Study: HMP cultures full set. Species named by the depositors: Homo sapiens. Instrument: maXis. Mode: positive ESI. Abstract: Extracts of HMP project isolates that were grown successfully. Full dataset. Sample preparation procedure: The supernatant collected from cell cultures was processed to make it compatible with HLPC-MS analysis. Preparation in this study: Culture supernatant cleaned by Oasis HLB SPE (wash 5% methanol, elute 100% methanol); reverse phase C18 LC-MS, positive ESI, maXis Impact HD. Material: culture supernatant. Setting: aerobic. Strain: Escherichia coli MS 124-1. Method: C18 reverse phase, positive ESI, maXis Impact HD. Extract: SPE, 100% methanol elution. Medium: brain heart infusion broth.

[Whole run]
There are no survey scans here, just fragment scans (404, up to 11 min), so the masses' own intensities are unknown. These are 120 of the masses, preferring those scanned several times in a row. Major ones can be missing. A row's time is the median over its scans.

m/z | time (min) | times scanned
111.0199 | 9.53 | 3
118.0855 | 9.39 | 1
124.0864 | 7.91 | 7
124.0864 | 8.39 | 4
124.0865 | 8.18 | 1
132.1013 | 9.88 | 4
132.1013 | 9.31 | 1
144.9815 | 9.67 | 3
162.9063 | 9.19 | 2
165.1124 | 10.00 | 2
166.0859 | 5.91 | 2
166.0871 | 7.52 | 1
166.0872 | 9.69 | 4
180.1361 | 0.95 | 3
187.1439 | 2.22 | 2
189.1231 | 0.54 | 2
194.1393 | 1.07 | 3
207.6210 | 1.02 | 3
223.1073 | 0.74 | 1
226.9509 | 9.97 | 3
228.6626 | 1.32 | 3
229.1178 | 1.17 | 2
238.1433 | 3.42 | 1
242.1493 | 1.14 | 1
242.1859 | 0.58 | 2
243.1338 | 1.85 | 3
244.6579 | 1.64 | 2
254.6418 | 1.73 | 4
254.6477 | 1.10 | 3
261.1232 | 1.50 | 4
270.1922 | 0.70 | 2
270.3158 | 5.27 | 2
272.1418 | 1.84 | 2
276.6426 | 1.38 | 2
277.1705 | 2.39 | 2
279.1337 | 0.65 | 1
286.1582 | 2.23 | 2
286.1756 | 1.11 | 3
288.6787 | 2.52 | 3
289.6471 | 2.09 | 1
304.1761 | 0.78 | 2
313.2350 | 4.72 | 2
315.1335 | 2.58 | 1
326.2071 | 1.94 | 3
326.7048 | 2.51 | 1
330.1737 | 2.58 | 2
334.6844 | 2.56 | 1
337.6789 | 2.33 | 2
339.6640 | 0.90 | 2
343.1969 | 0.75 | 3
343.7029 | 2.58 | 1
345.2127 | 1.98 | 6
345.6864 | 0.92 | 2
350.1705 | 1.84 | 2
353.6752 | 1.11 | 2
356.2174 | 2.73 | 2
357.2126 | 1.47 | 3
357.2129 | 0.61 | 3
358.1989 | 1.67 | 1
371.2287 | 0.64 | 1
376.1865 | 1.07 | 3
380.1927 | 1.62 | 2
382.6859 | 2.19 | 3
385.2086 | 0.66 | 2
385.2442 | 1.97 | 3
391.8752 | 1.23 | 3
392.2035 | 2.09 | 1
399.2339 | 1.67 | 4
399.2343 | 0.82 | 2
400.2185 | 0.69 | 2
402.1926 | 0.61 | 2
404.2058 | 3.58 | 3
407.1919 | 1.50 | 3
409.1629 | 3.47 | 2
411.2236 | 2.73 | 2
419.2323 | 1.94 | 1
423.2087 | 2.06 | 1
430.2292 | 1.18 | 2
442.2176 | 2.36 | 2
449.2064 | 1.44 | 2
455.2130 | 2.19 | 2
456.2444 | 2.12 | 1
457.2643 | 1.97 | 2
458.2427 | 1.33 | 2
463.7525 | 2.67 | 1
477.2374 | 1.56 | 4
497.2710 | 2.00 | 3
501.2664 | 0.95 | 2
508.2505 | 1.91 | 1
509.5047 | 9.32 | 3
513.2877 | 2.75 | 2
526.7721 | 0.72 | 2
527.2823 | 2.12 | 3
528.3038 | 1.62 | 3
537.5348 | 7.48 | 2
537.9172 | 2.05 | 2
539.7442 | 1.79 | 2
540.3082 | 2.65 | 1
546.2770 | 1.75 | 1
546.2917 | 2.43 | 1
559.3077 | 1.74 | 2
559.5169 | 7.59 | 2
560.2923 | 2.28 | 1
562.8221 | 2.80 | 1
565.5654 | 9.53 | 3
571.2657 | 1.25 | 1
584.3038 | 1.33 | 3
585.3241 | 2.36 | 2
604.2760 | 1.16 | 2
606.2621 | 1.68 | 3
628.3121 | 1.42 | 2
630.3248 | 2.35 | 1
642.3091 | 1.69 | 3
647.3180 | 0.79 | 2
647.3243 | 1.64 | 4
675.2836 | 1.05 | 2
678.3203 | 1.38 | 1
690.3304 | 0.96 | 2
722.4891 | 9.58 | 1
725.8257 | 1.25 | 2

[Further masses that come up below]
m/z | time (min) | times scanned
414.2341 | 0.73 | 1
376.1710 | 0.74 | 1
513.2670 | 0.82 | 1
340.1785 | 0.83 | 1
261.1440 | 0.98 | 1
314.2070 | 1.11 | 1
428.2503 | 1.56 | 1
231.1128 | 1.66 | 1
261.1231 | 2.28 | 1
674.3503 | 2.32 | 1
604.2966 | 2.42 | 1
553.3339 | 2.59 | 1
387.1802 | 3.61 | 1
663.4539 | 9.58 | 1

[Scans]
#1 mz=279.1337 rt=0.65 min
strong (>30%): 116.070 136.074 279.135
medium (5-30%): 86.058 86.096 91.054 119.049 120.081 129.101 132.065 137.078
Formula C14H18N2O4, ion [M+H]+. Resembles tyrosyl-proline (NC(Cc1ccc(O)cc1)C(=O)N1CCCC1C(=O)O) but not peak for peak; possibly an isomer.
Assigned peaks: 86.096 C5H12N+ | 91.054 C7H7+ | 116.070 C5H10NO2+ | 119.049 C8H7O+ | 120.081 C8H10N+ | 132.065 C5H10NO3+ | 136.074 C8H10NO+ | 279.135 precursor

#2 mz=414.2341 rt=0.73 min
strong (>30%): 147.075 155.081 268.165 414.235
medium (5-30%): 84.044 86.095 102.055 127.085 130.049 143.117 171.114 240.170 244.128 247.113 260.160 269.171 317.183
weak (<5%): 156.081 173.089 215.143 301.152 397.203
[M+H]+ of C18H31N5O6; a weak lead is CC(C)CC(NC(=O)CNC(=O)C1CCCN1)C(=O)NC(CCC(N)=O)C(=O)O or something close to it. Estimated probability 0.50.
Assigned peaks: 84.044 C4H6NO+ | 86.095 C5H12N+ | 102.055 C4H8NO2+ | 130.049 C5H8NO3+ | 143.117 C7H15N2O+ | 147.075 C5H11N2O3+ | 155.081 C7H11N2O2+ | 171.114 C8H15N2O2+ | 215.143 C15H19O+ | 240.170 C12H22N3O2+ | 244.128 C10H18N3O4+ | 260.160 C11H22N3O4+ | 268.165 C13H22N3O3+ | 414.235 precursor
Possible structures for C18H31N5O6 [M+H]+ (probability): CC(C)CC(NC(=O)CNC(=O)C1CCCN1)C(=O)NC(CCC(N)=O)C(=O)O 0.23 | CCC(C)C(NC(=O)CNC(=O)C1CCCN1)C(=O)NC(CCC(N)=O)C(=O)O (in silico) 0.04 | something else 0.73

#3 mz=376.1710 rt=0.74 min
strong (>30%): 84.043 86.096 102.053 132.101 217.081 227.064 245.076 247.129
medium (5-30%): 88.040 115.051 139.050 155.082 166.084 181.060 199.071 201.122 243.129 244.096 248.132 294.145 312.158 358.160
[M+H]+ of C15H25N3O8; a weak lead is Glu-Asp-Ile, CCC(C)C(NC(=O)C(CC(=O)O)NC(=O)C(N)CCC(=O)O)C(=O)O or something close to it. Estimated probability 0.52. Class: Polypeptides.
Assigned peaks: 84.043 C4H6NO+ | 86.096 C5H12N+ | 88.040 C3H6NO2+ | 115.051 C4H7N2O2+ | 132.101 C6H14NO2+ | 139.050 C6H7N2O2+ | 155.082 C7H11N2O2+ | 181.060 C8H9N2O3+ | 199.071 C8H11N2O4+ | 201.122 C9H17N2O3+ | 217.081 C8H13N2O5+ | 227.064 C9H11N2O5+ | 244.096 C14H14NO3+ | 245.076 C9H13N2O6+ | 247.129 C10H19N2O5+ | 294.145 C14H20N3O4+ | 358.160 C15H24N3O7+ loss of H2O
Possible structures for C15H25N3O8 [M+H]+ (probability): Glu-Asp-Ile, CCC(C)C(NC(=O)C(CC(=O)O)NC(=O)C(N)CCC(=O)O)C(=O)O 0.28 | Glu-Asp-Leu, CC(C)CC(NC(=O)C(CC(=O)O)NC(=O)C(N)CCC(=O)O)C(=O)O 0.05 | something else 0.67

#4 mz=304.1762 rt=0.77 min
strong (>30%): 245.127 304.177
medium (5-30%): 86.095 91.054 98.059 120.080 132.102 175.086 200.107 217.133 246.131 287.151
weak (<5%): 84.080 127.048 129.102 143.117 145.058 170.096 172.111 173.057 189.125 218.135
Likely N=C(N)NCCCC1NC(=O)C(Cc2ccccc2)NC1=O or a close isomer (C15H21N5O2, [M+H]+). Estimated probability 0.76.
Assigned peaks: 84.080 C5H10N+ | 86.095 C5H12N+ | 91.054 C7H7+ | 98.059 C5H8NO+ | 120.080 C8H10N+ | 132.102 C6H14NO2+ | 143.117 C7H15N2O+ | 170.096 C12H12N+ | 172.111 C12H14N+ | 175.086 C10H11N2O+ | 200.107 C13H14NO+ | 217.133 C13H17N2O+ loss of C2H5N3O | 245.127 C14H17N2O2+ loss of CH5N3 | 287.151 C15H19N4O2+ loss of NH3 | 304.177 precursor

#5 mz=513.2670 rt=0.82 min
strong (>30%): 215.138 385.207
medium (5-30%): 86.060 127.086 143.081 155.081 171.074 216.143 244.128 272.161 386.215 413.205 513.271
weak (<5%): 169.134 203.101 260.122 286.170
[M+H]+ of C22H36N6O8; a weak lead is CC(C)C(NC(=O)C1CCCN1C(=O)CN)C(=O)NCC(=O)N1CCCC1C(=O)NC(CO)C(=O)O or something close to it. Estimated probability 0.63. Class: Polypeptides. A better scan would help confirm this.
Assigned peaks: 86.060 C4H8NO+ | 127.086 C6H11N2O+ | 143.081 C6H11N2O2+ | 155.081 C7H11N2O2+ | 169.134 C9H17N2O+ | 171.074 C5H9N5O2+• | 203.101 C8H15N2O4+ | 215.138 C10H19N2O3+ | 244.128 C10H18N3O4+ | 272.161 C12H22N3O4+ | 286.170 C8H24N5O6+ | 385.207 C17H29N4O6+ | 513.271 precursor

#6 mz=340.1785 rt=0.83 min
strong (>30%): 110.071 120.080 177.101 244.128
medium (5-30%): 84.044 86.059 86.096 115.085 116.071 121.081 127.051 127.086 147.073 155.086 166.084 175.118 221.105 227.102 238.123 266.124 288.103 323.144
[M+H]+ of C18H21N5O2; a weak lead is Alogliptin, Cn1c(=O)cc(N2CCCC(N)C2)n(Cc2ccccc2C#N)c1=O or something close to it. A better scan would help confirm this. Estimated probability 0.51.
Assigned peaks: 84.044 C4H6NO+ | 86.059 C4H8NO+ | 86.096 C5H12N+ | 110.071 C5H8N3+ | 115.085 C5H11N2O+ | 116.071 C5H10NO2+ | 120.080 C8H10N+ | 127.051 C5H7N2O2+ | 127.086 C6H11N2O+ | 155.086 C12H11+ | 166.084 C7H10N4O+• | 175.118 C6H15N4O2+ | 177.101 C10H13N2O+ | 238.123 C16H16NO+
Possible structures for C18H21N5O2 [M+H]+ (probability): Alogliptin, Cn1c(=O)cc(N2CCCC(N)C2)n(Cc2ccccc2C#N)c1=O 0.27 | something else 0.73

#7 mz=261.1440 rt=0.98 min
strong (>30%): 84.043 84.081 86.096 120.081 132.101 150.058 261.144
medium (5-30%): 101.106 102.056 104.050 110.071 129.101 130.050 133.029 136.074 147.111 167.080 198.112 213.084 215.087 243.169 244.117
[M+H]+ of C11H20N2O5; a weak lead is gamma-Glutamylleucine, CC(C)CC(NC(=O)CCC(N)C(=O)O)C(=O)O or something close to it. Estimated probability 0.57. Class: Carboxylic acids and derivatives.
Assigned peaks: 84.043 C4H6NO+ | 84.081 C5H10N+ | 86.096 C5H12N+ | 101.106 C5H13N2+ | 102.056 C4H8NO2+ | 104.050 C7H6N+ | 120.081 C8H10N+ | 130.050 C5H8NO3+ | 132.101 C6H14NO2+ | 133.029 C8H5O2+ | 167.080 C8H11N2O2+ | 198.112 C10H16NO3+ loss of CH5NO2 | 244.117 C11H18NO5+ loss of NH3 | 261.144 precursor

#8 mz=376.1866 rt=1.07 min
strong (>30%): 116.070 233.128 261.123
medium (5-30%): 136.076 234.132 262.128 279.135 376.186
Likely Pro-Tyr-Pro, O=C(NC(Cc1ccc(O)cc1)C(=O)N1CCCC1C(=O)O)C1CCCN1 or a close isomer (C19H25N3O5, [M+H]+). Estimated probability 0.74.
Assigned peaks: 116.070 C5H10NO2+ | 136.076 C8H10NO+ | 233.128 C13H17N2O2+ | 261.123 C14H17N2O3+ | 279.135 C14H19N2O4+ loss of C5H7NO | 376.186 precursor

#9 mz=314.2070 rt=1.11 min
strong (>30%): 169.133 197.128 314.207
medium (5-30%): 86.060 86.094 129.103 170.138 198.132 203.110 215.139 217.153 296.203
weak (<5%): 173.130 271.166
Likely Pro-Val-Val, CC(C)C(NC(=O)C(NC(=O)C1CCCN1)C(C)C)C(=O)O or a close isomer (C15H27N3O4, [M+H]+). Estimated probability 0.75.
Assigned peaks: 86.060 C4H8NO+ | 169.133 C9H17N2O+ | 197.128 C10H17N2O2+ | 215.139 C10H19N2O3+ loss of C5H9NO | 217.153 C10H21N2O3+ loss of C5H7NO | 271.166 C13H23N2O4+ loss of C2H5N | 314.207 precursor

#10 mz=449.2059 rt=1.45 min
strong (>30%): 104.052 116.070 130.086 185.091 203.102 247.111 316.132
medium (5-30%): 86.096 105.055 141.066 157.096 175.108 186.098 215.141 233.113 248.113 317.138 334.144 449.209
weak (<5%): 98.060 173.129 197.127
[M+H]+ of C18H32N4O7S; a weak lead is CSCCC(NC(=O)C(NC(=O)C(N)C(C)O)C(C)O)C(=O)N1CCCC1C(=O)O or something close to it. Estimated probability 0.53.
Assigned peaks: 86.096 C5H12N+ | 98.060 C5H8NO+ | 104.052 C4H10NS+ | 116.070 C5H10NO2+ | 130.086 C6H12NO2+ | 141.066 C6H9N2O2+ | 157.096 C7H13N2O2+ | 173.129 C8H17N2O2+ | 175.108 C7H15N2O3+ | 185.091 C8H13N2O3+ | 197.127 C10H17N2O2+ | 203.102 C8H15N2O4+ | 215.141 C15H19O+ | 233.113 C9H17N2O5+ | 247.111 C10H19N2O3S+ | 316.132 C13H22N3O4S+ | 449.209 precursor

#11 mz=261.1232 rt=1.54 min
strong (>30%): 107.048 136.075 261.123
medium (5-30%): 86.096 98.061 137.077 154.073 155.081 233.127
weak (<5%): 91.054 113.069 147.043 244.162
[M+H]+ of C14H16N2O3. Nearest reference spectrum cyclo(tyrosyl-prolyl), O=C1C(Cc2ccc(O)cc2)N=C(O)C2CCCN12; the fit is partial, so an isomer is as likely.
Assigned peaks: 91.054 C7H7+ | 98.061 C5H8NO+ | 107.048 C7H7O+ | 136.075 C8H10NO+ | 147.043 C9H7O2+ | 154.073 C7H10N2O2+• | 155.081 C7H11N2O2+ | 233.127 C13H17N2O2+ loss of CO | 261.123 precursor

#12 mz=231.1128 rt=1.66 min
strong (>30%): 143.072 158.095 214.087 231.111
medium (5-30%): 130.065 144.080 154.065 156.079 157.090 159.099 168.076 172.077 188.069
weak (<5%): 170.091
[M+H]+ of C13H14N2O2, probably Tetrahydroharman-3-carboxylic acid, CC1NC(C(=O)O)Cc2c1[nH]c1ccccc21. Estimated probability 0.72.
Assigned peaks: 130.065 C9H8N+ indolylmethyl (quinolinium) | 143.072 C10H9N+• | 144.080 C10H10N+ loss of C3H5NO2 | 154.065 C11H8N+ loss of C2H7NO2 | 158.095 C11H12N+ loss of C2H3NO2 | 188.069 C11H10NO2+ loss of C2H5N | 231.111 precursor
Possible structures for C13H14N2O2 [M+H]+ (probability): Tetrahydroharman-3-carboxylic acid, CC1NC(C(=O)O)Cc2c1[nH]c1ccccc21 0.72 | something else 0.28

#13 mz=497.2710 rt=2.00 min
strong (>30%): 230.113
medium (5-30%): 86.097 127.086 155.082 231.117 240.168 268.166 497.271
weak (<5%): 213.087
[M+H]+ of C22H36N6O7; a weak lead is CCC(C)C(NC(=O)C1CCCN1C(=O)CN)C(=O)N1CCCC1C(=O)NC(CC(N)=O)C(=O)O or something close to it. Estimated probability 0.52.
Assigned peaks: 86.097 C5H12N+ | 127.086 C6H11N2O+ | 155.082 C7H11N2O2+ | 230.113 C9H16N3O4+ | 497.271 precursor

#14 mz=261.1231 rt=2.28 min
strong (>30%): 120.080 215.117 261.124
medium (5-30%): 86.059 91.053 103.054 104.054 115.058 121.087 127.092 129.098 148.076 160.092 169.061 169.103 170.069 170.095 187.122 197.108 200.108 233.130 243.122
[M+H]+ of C14H16N2O3; best candidate, uncertain: cyclo(Phe-4-Hyp), O=C1C(Cc2ccccc2)N=C(O)C2CC(O)CN12. Estimated probability 0.51.
Assigned peaks: 86.059 C4H8NO+ | 103.054 C8H7+ | 120.080 C8H10N+ | 148.076 C9H10NO+ | 169.061 C7H9N2O3+ loss of C7H8 | 170.095 C12H12N+ loss of C2H5NO3 | 187.122 C12H15N2+ loss of C2H2O3 | 197.108 C13H13N2+ loss of CH2O2 + H2O | 200.108 C13H14NO+ loss of CH3NO2 | 215.117 C13H15N2O+ loss of CH2O2 | 261.124 precursor
Possible structures for C14H16N2O3 [M+H]+ (probability): cyclo(Phe-4-Hyp), O=C1C(Cc2ccccc2)N=C(O)C2CC(O)CN12 0.51 | cyclo(-L-Phe-D-6-Hyp), O=C1C(Cc2ccccc2)N=C(O)C2(O)CCCN12 0.12 | 3S-hydroxylcyclo(S-Pro-S-Phe), O=C1NC(Cc2ccccc2)C(=O)N2C(O)CCC12 0.07 | O=C1NC(Cc2ccccc2)C(=O)N2CCC(O)C12 0.04 | something else 0.26

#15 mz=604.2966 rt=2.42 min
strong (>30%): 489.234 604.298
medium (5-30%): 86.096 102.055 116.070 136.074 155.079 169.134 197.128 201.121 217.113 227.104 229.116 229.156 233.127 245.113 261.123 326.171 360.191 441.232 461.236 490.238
[M+H]+ of C29H41N5O9; a weak lead is beta-casochemotide-1, CC(C)C(NC(=O)C1CCCN1C(=O)C(N)Cc1ccc(O)cc1)C(=O)NC(CCC(=O)O)C(=O)N1CCCC1C(=O)O or something close to it. Estimated probability 0.69.
Assigned peaks: 86.096 C5H12N+ | 102.055 C4H8NO2+ | 116.070 C5H10NO2+ | 155.079 C5H9N5O+• | 169.134 C9H17N2O+ | 197.128 C10H17N2O2+ | 227.104 C10H15N2O4+ | 229.116 C8H15N5O3+• | 229.156 C14H19N3+• | 233.127 C13H17N2O2+ | 245.113 C10H17N2O5+ | 261.123 C14H17N2O3+ | 326.171 C15H24N3O5+ | 360.191 C19H26N3O4+ | 441.232 C20H33N4O7+ | 461.236 C23H33N4O6+ | 489.234 C24H33N4O7+ | 604.298 precursor

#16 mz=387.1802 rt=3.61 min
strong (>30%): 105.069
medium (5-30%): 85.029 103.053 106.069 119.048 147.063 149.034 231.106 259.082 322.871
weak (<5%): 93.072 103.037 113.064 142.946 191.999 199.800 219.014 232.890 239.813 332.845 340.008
[M+H]+ of C22H26O6; best candidate, uncertain: Cc1ccc(C2OC3COC(c4ccc(C)cc4)OC3C(C(O)CO)O2)cc1. Estimated probability 0.63.
Assigned peaks: 85.029 C4H5O2+ | 103.053 C8H7+ | 105.069 C8H9+ | 119.048 C8H7O+
Possible structures for C22H26O6 [M+H]+ (probability): Cc1ccc(C2OC3COC(c4ccc(C)cc4)OC3C(C(O)CO)O2)cc1 0.63 | Cc1ccc(Cc2cc3c(cc2C)COC32OC(CO)C(O)C(O)C2O)cc1 0.06 | something else 0.31

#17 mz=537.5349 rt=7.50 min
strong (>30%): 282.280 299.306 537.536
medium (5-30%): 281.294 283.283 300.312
[M+H]+ of C34H68N2O2; a weak lead is N-[2-(hexadecanoylamino)ethyl]hexadecanamide, CCCCCCCCCCCCCCCC(=O)NCCNC(=O)CCCCCCCCCCCCCCC or something close to it. Estimated probability 0.67.
Assigned peaks: 281.294 C18H37N2+ | 282.280 C18H36NO+ | 299.306 C18H39N2O+ | 537.536 precursor

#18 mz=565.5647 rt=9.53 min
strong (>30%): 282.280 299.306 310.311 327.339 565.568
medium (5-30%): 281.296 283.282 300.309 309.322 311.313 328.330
Likely N-[2-(hexadecanoylamino)ethyl]octadecanamide, CCCCCCCCCCCCCCCCCC(=O)NCCNC(=O)CCCCCCCCCCCCCCC or a close isomer (C36H72N2O2, [M+H]+). Estimated probability 0.73.
Assigned peaks: 281.296 C18H37N2+ | 282.280 C18H36NO+ | 299.306 C18H39N2O+ | 310.311 C20H40NO+ | 327.339 C20H43N2O+ | 565.568 precursor

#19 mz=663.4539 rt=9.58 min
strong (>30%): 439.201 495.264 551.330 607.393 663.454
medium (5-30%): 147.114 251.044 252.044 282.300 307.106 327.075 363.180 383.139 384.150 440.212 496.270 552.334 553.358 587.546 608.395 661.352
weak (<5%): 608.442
[M+H]+ of C42H63O4P. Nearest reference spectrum Tris(2,4-di-tert-butylphenyl)phosphate, CC(C)(C)c1ccc(OP(=O)(Oc2ccc(C(C)(C)C)cc2C(C)(C)C)Oc2ccc(C(C)(C)C)cc2C(C)(C)C)c(C(C)(C)C)c1; the fit is partial, so an isomer is as likely.
Assigned peaks: 327.075 C18H16O4P+ | 383.139 C22H24O4P+ | 384.150 C22H25O4P+• | 439.201 C26H32O4P+ | 440.212 C26H33O4P+• | 495.264 C30H40O4P+ | 551.330 C34H48O4P+ | 552.334 C34H49O4P+• | 607.393 C38H56O4P+ loss of C4H8 | 663.454 precursor

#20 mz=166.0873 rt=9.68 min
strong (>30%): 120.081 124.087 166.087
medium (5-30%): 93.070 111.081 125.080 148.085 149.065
[M+H]+ of C9H11NO2, probably Phenylalanine, NC(Cc1ccccc1)C(=O)O. Estimated probability 0.89.
Assigned peaks: 93.070 C7H9+ loss of C2H3NO2 | 120.081 C8H10N+ phenylalanine immonium | 166.087 precursor
Possible structures for C9H11NO2 [M+H]+ (probability): Phenylalanine, NC(Cc1ccccc1)C(=O)O 0.89 | something else 0.11

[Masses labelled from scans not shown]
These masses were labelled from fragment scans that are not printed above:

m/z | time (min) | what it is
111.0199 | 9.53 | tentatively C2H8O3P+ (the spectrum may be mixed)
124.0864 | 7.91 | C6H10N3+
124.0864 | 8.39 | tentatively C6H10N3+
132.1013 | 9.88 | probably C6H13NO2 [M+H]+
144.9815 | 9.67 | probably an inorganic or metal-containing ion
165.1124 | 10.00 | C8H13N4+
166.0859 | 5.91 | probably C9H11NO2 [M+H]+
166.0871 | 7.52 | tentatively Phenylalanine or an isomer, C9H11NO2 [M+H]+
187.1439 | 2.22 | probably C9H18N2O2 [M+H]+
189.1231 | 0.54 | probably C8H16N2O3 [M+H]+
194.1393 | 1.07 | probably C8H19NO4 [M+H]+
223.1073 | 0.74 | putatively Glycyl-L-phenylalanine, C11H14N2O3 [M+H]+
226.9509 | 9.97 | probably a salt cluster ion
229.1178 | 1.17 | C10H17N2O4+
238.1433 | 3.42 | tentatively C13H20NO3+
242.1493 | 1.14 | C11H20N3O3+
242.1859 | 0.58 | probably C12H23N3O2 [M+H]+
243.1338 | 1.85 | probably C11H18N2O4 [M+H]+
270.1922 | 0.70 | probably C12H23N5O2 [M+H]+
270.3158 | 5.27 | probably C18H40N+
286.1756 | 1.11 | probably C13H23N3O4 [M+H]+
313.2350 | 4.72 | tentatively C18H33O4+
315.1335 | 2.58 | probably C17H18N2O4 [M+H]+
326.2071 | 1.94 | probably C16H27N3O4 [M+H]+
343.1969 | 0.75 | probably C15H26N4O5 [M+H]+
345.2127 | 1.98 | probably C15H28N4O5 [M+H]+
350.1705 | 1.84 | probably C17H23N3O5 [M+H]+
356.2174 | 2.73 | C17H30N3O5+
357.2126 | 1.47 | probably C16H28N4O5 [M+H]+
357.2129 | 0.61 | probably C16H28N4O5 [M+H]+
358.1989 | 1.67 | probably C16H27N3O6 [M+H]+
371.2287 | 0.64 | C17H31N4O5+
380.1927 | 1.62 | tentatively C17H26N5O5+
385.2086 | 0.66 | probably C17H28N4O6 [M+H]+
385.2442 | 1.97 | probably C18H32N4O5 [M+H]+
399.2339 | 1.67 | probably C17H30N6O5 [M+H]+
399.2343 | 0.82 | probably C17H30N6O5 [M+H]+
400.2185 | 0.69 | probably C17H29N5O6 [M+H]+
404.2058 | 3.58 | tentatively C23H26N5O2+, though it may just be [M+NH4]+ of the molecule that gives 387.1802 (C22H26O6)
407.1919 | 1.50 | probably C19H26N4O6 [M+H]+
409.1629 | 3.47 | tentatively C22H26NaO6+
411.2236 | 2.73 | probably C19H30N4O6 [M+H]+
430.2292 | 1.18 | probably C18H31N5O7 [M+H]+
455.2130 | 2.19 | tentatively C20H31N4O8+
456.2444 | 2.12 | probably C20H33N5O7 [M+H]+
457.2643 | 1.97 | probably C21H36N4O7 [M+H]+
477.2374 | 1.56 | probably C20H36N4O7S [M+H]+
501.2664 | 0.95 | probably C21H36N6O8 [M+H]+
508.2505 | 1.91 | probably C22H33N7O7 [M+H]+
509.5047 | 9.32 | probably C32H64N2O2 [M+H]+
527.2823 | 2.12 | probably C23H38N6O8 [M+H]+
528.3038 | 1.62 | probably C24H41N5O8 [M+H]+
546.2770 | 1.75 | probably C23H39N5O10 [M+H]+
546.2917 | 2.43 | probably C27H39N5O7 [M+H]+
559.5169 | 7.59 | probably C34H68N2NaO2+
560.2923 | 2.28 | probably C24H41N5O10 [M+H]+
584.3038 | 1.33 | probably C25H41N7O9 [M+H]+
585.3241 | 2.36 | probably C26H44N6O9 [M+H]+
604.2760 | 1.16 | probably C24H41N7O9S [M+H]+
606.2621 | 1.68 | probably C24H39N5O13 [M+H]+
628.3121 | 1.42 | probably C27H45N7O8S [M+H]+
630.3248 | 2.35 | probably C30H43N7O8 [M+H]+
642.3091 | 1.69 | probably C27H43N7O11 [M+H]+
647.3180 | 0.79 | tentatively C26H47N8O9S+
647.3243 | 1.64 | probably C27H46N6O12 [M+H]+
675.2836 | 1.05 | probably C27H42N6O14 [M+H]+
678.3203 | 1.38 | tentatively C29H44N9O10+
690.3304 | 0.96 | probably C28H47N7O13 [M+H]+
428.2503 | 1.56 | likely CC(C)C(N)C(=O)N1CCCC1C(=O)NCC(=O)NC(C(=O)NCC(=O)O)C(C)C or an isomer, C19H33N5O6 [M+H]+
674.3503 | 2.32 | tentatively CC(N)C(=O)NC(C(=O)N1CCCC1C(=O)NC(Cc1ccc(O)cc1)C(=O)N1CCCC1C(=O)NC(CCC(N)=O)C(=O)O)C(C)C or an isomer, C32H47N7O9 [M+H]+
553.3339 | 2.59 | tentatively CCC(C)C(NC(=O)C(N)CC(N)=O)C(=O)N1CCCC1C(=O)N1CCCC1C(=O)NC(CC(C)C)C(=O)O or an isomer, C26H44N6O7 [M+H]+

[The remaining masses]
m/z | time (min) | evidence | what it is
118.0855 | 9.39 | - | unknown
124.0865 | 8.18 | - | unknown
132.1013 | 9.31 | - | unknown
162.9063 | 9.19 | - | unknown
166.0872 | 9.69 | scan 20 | likely Phenylalanine, C9H11NO2 [M+H]+
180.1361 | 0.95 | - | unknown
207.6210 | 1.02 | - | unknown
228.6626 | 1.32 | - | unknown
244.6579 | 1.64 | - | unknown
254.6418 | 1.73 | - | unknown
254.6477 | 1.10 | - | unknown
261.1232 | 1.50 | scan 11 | tentatively cyclo(tyrosyl-prolyl) or an isomer, C14H16N2O3 [M+H]+
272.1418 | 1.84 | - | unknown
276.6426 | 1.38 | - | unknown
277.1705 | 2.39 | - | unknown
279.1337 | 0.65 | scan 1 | tentatively tyrosyl-proline or an isomer, C14H18N2O4 [M+H]+
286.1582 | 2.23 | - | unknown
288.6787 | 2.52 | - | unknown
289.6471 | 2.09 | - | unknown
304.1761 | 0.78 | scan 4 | likely N=C(N)NCCCC1NC(=O)C(Cc2ccccc2)NC1=O or an isomer, C15H21N5O2 [M+H]+
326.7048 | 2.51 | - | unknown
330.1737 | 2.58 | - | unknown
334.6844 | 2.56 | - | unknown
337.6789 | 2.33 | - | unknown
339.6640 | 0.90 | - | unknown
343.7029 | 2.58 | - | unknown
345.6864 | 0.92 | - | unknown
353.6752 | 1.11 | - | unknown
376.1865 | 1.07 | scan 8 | likely Pro-Tyr-Pro or an isomer, C19H25N3O5 [M+H]+
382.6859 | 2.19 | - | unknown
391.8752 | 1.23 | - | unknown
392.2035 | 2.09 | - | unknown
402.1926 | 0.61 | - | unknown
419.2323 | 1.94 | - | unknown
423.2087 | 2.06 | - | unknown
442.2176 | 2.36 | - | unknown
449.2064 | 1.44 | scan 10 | tentatively CSCCC(NC(=O)C(NC(=O)C(N)C(C)O)C(C)O)C(=O)N1CCCC1C(=O)O or an isomer, C18H32N4O7S [M+H]+
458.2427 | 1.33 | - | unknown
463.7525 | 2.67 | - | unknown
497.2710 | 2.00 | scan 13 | tentatively CCC(C)C(NC(=O)C1CCCN1C(=O)CN)C(=O)N1CCCC1C(=O)NC(CC(N)=O)C(=O)O or an isomer, C22H36N6O7 [M+H]+
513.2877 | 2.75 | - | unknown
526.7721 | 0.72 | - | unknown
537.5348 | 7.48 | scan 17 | tentatively N-[2-(hexadecanoylamino)ethyl]hexadecanamide or an isomer, C34H68N2O2 [M+H]+, usually a lab contaminant
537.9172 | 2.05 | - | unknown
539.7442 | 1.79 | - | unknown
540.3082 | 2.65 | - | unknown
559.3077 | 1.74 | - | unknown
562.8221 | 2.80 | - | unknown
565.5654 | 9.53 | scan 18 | likely N-[2-(hexadecanoylamino)ethyl]octadecanamide or an isomer, C36H72N2O2 [M+H]+, usually a lab contaminant
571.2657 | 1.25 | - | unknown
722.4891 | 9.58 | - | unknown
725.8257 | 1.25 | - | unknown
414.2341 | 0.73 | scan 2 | tentatively CC(C)CC(NC(=O)CNC(=O)C1CCCN1)C(=O)NC(CCC(N)=O)C(=O)O or an isomer, C18H31N5O6 [M+H]+
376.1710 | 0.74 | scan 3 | tentatively Glu-Asp-Ile or an isomer, C15H25N3O8 [M+H]+
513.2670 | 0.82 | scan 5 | tentatively CC(C)C(NC(=O)C1CCCN1C(=O)CN)C(=O)NCC(=O)N1CCCC1C(=O)NC(CO)C(=O)O or an isomer, C22H36N6O8 [M+H]+
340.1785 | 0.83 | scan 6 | tentatively Alogliptin or an isomer, C18H21N5O2 [M+H]+
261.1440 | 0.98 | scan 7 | tentatively gamma-Glutamylleucine or an isomer, C11H20N2O5 [M+H]+
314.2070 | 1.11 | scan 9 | likely Pro-Val-Val or an isomer, C15H27N3O4 [M+H]+
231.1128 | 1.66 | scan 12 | likely Tetrahydroharman-3-carboxylic acid, C13H14N2O2 [M+H]+
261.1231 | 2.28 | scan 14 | tentatively cyclo(Phe-4-Hyp), C14H16N2O3 [M+H]+
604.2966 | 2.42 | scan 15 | tentatively beta-casochemotide-1 or an isomer, C29H41N5O9 [M+H]+
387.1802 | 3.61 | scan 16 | tentatively Cc1ccc(C2OC3COC(c4ccc(C)cc4)OC3C(C(O)CO)O2)cc1, C22H26O6 [M+H]+
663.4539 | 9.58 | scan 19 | tentatively Tris(2,4-di-tert-butylphenyl)phosphate or an isomer, C42H63O4P [M+H]+, usually a lab contaminant

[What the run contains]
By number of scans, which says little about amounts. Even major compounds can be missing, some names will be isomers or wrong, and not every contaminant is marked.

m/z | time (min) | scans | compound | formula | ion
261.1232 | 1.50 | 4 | tentatively cyclo(tyrosyl-prolyl) or an isomer | C14H16N2O3 | [M+H]+
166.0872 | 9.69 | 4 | likely Phenylalanine | C9H11NO2 | [M+H]+
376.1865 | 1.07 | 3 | likely Pro-Tyr-Pro or an isomer | C19H25N3O5 | [M+H]+
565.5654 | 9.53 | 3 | likely N-[2-(hexadecanoylamino)ethyl]octadecanamide or an isomer, usually a lab contaminant | C36H72N2O2 | [M+H]+
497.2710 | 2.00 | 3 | tentatively CCC(C)C(NC(=O)C1CCCN1C(=O)CN)C(=O)N1CCCC1C(=O)NC(CC(N)=O)C(=O)O or an isomer | C22H36N6O7 | [M+H]+
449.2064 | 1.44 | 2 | tentatively CSCCC(NC(=O)C(NC(=O)C(N)C(C)O)C(C)O)C(=O)N1CCCC1C(=O)O or an isomer | C18H32N4O7S | [M+H]+
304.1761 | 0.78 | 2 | likely N=C(N)NCCCC1NC(=O)C(Cc2ccccc2)NC1=O or an isomer | C15H21N5O2 | [M+H]+
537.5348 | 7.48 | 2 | tentatively N-[2-(hexadecanoylamino)ethyl]hexadecanamide or an isomer, usually a lab contaminant | C34H68N2O2 | [M+H]+
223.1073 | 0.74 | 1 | putatively Glycyl-L-phenylalanine | C11H14N2O3 | [M+H]+
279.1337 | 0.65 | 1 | tentatively tyrosyl-proline or an isomer | C14H18N2O4 | [M+H]+
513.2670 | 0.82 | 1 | tentatively CC(C)C(NC(=O)C1CCCN1C(=O)CN)C(=O)NCC(=O)N1CCCC1C(=O)NC(CO)C(=O)O or an isomer | C22H36N6O8 | [M+H]+
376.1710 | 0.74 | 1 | tentatively Glu-Asp-Ile or an isomer | C15H25N3O8 | [M+H]+
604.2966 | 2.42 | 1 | tentatively beta-casochemotide-1 or an isomer | C29H41N5O9 | [M+H]+
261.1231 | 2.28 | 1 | tentatively cyclo(Phe-4-Hyp) | C14H16N2O3 | [M+H]+
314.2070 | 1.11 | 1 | likely Pro-Val-Val or an isomer | C15H27N3O4 | [M+H]+
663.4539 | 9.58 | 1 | tentatively Tris(2,4-di-tert-butylphenyl)phosphate or an isomer, usually a lab contaminant | C42H63O4P | [M+H]+
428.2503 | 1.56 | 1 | likely CC(C)C(N)C(=O)N1CCCC1C(=O)NCC(=O)NC(C(=O)NCC(=O)O)C(C)C or an isomer | C19H33N5O6 | [M+H]+
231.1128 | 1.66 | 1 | likely Tetrahydroharman-3-carboxylic acid | C13H14N2O2 | [M+H]+
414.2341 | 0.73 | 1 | tentatively CC(C)CC(NC(=O)CNC(=O)C1CCCN1)C(=O)NC(CCC(N)=O)C(=O)O or an isomer | C18H31N5O6 | [M+H]+
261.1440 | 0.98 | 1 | tentatively gamma-Glutamylleucine or an isomer | C11H20N2O5 | [M+H]+
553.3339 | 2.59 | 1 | tentatively CCC(C)C(NC(=O)C(N)CC(N)=O)C(=O)N1CCCC1C(=O)N1CCCC1C(=O)NC(CC(C)C)C(=O)O or an isomer | C26H44N6O7 | [M+H]+
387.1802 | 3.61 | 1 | tentatively Cc1ccc(C2OC3COC(c4ccc(C)cc4)OC3C(C(O)CO)O2)cc1 | C22H26O6 | [M+H]+
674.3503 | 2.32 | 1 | tentatively CC(N)C(=O)NC(C(=O)N1CCCC1C(=O)NC(Cc1ccc(O)cc1)C(=O)N1CCCC1C(=O)NC(CCC(N)=O)C(=O)O)C(C)C or an isomer | C32H47N7O9 | [M+H]+
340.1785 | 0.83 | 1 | tentatively Alogliptin or an isomer | C18H21N5O2 | [M+H]+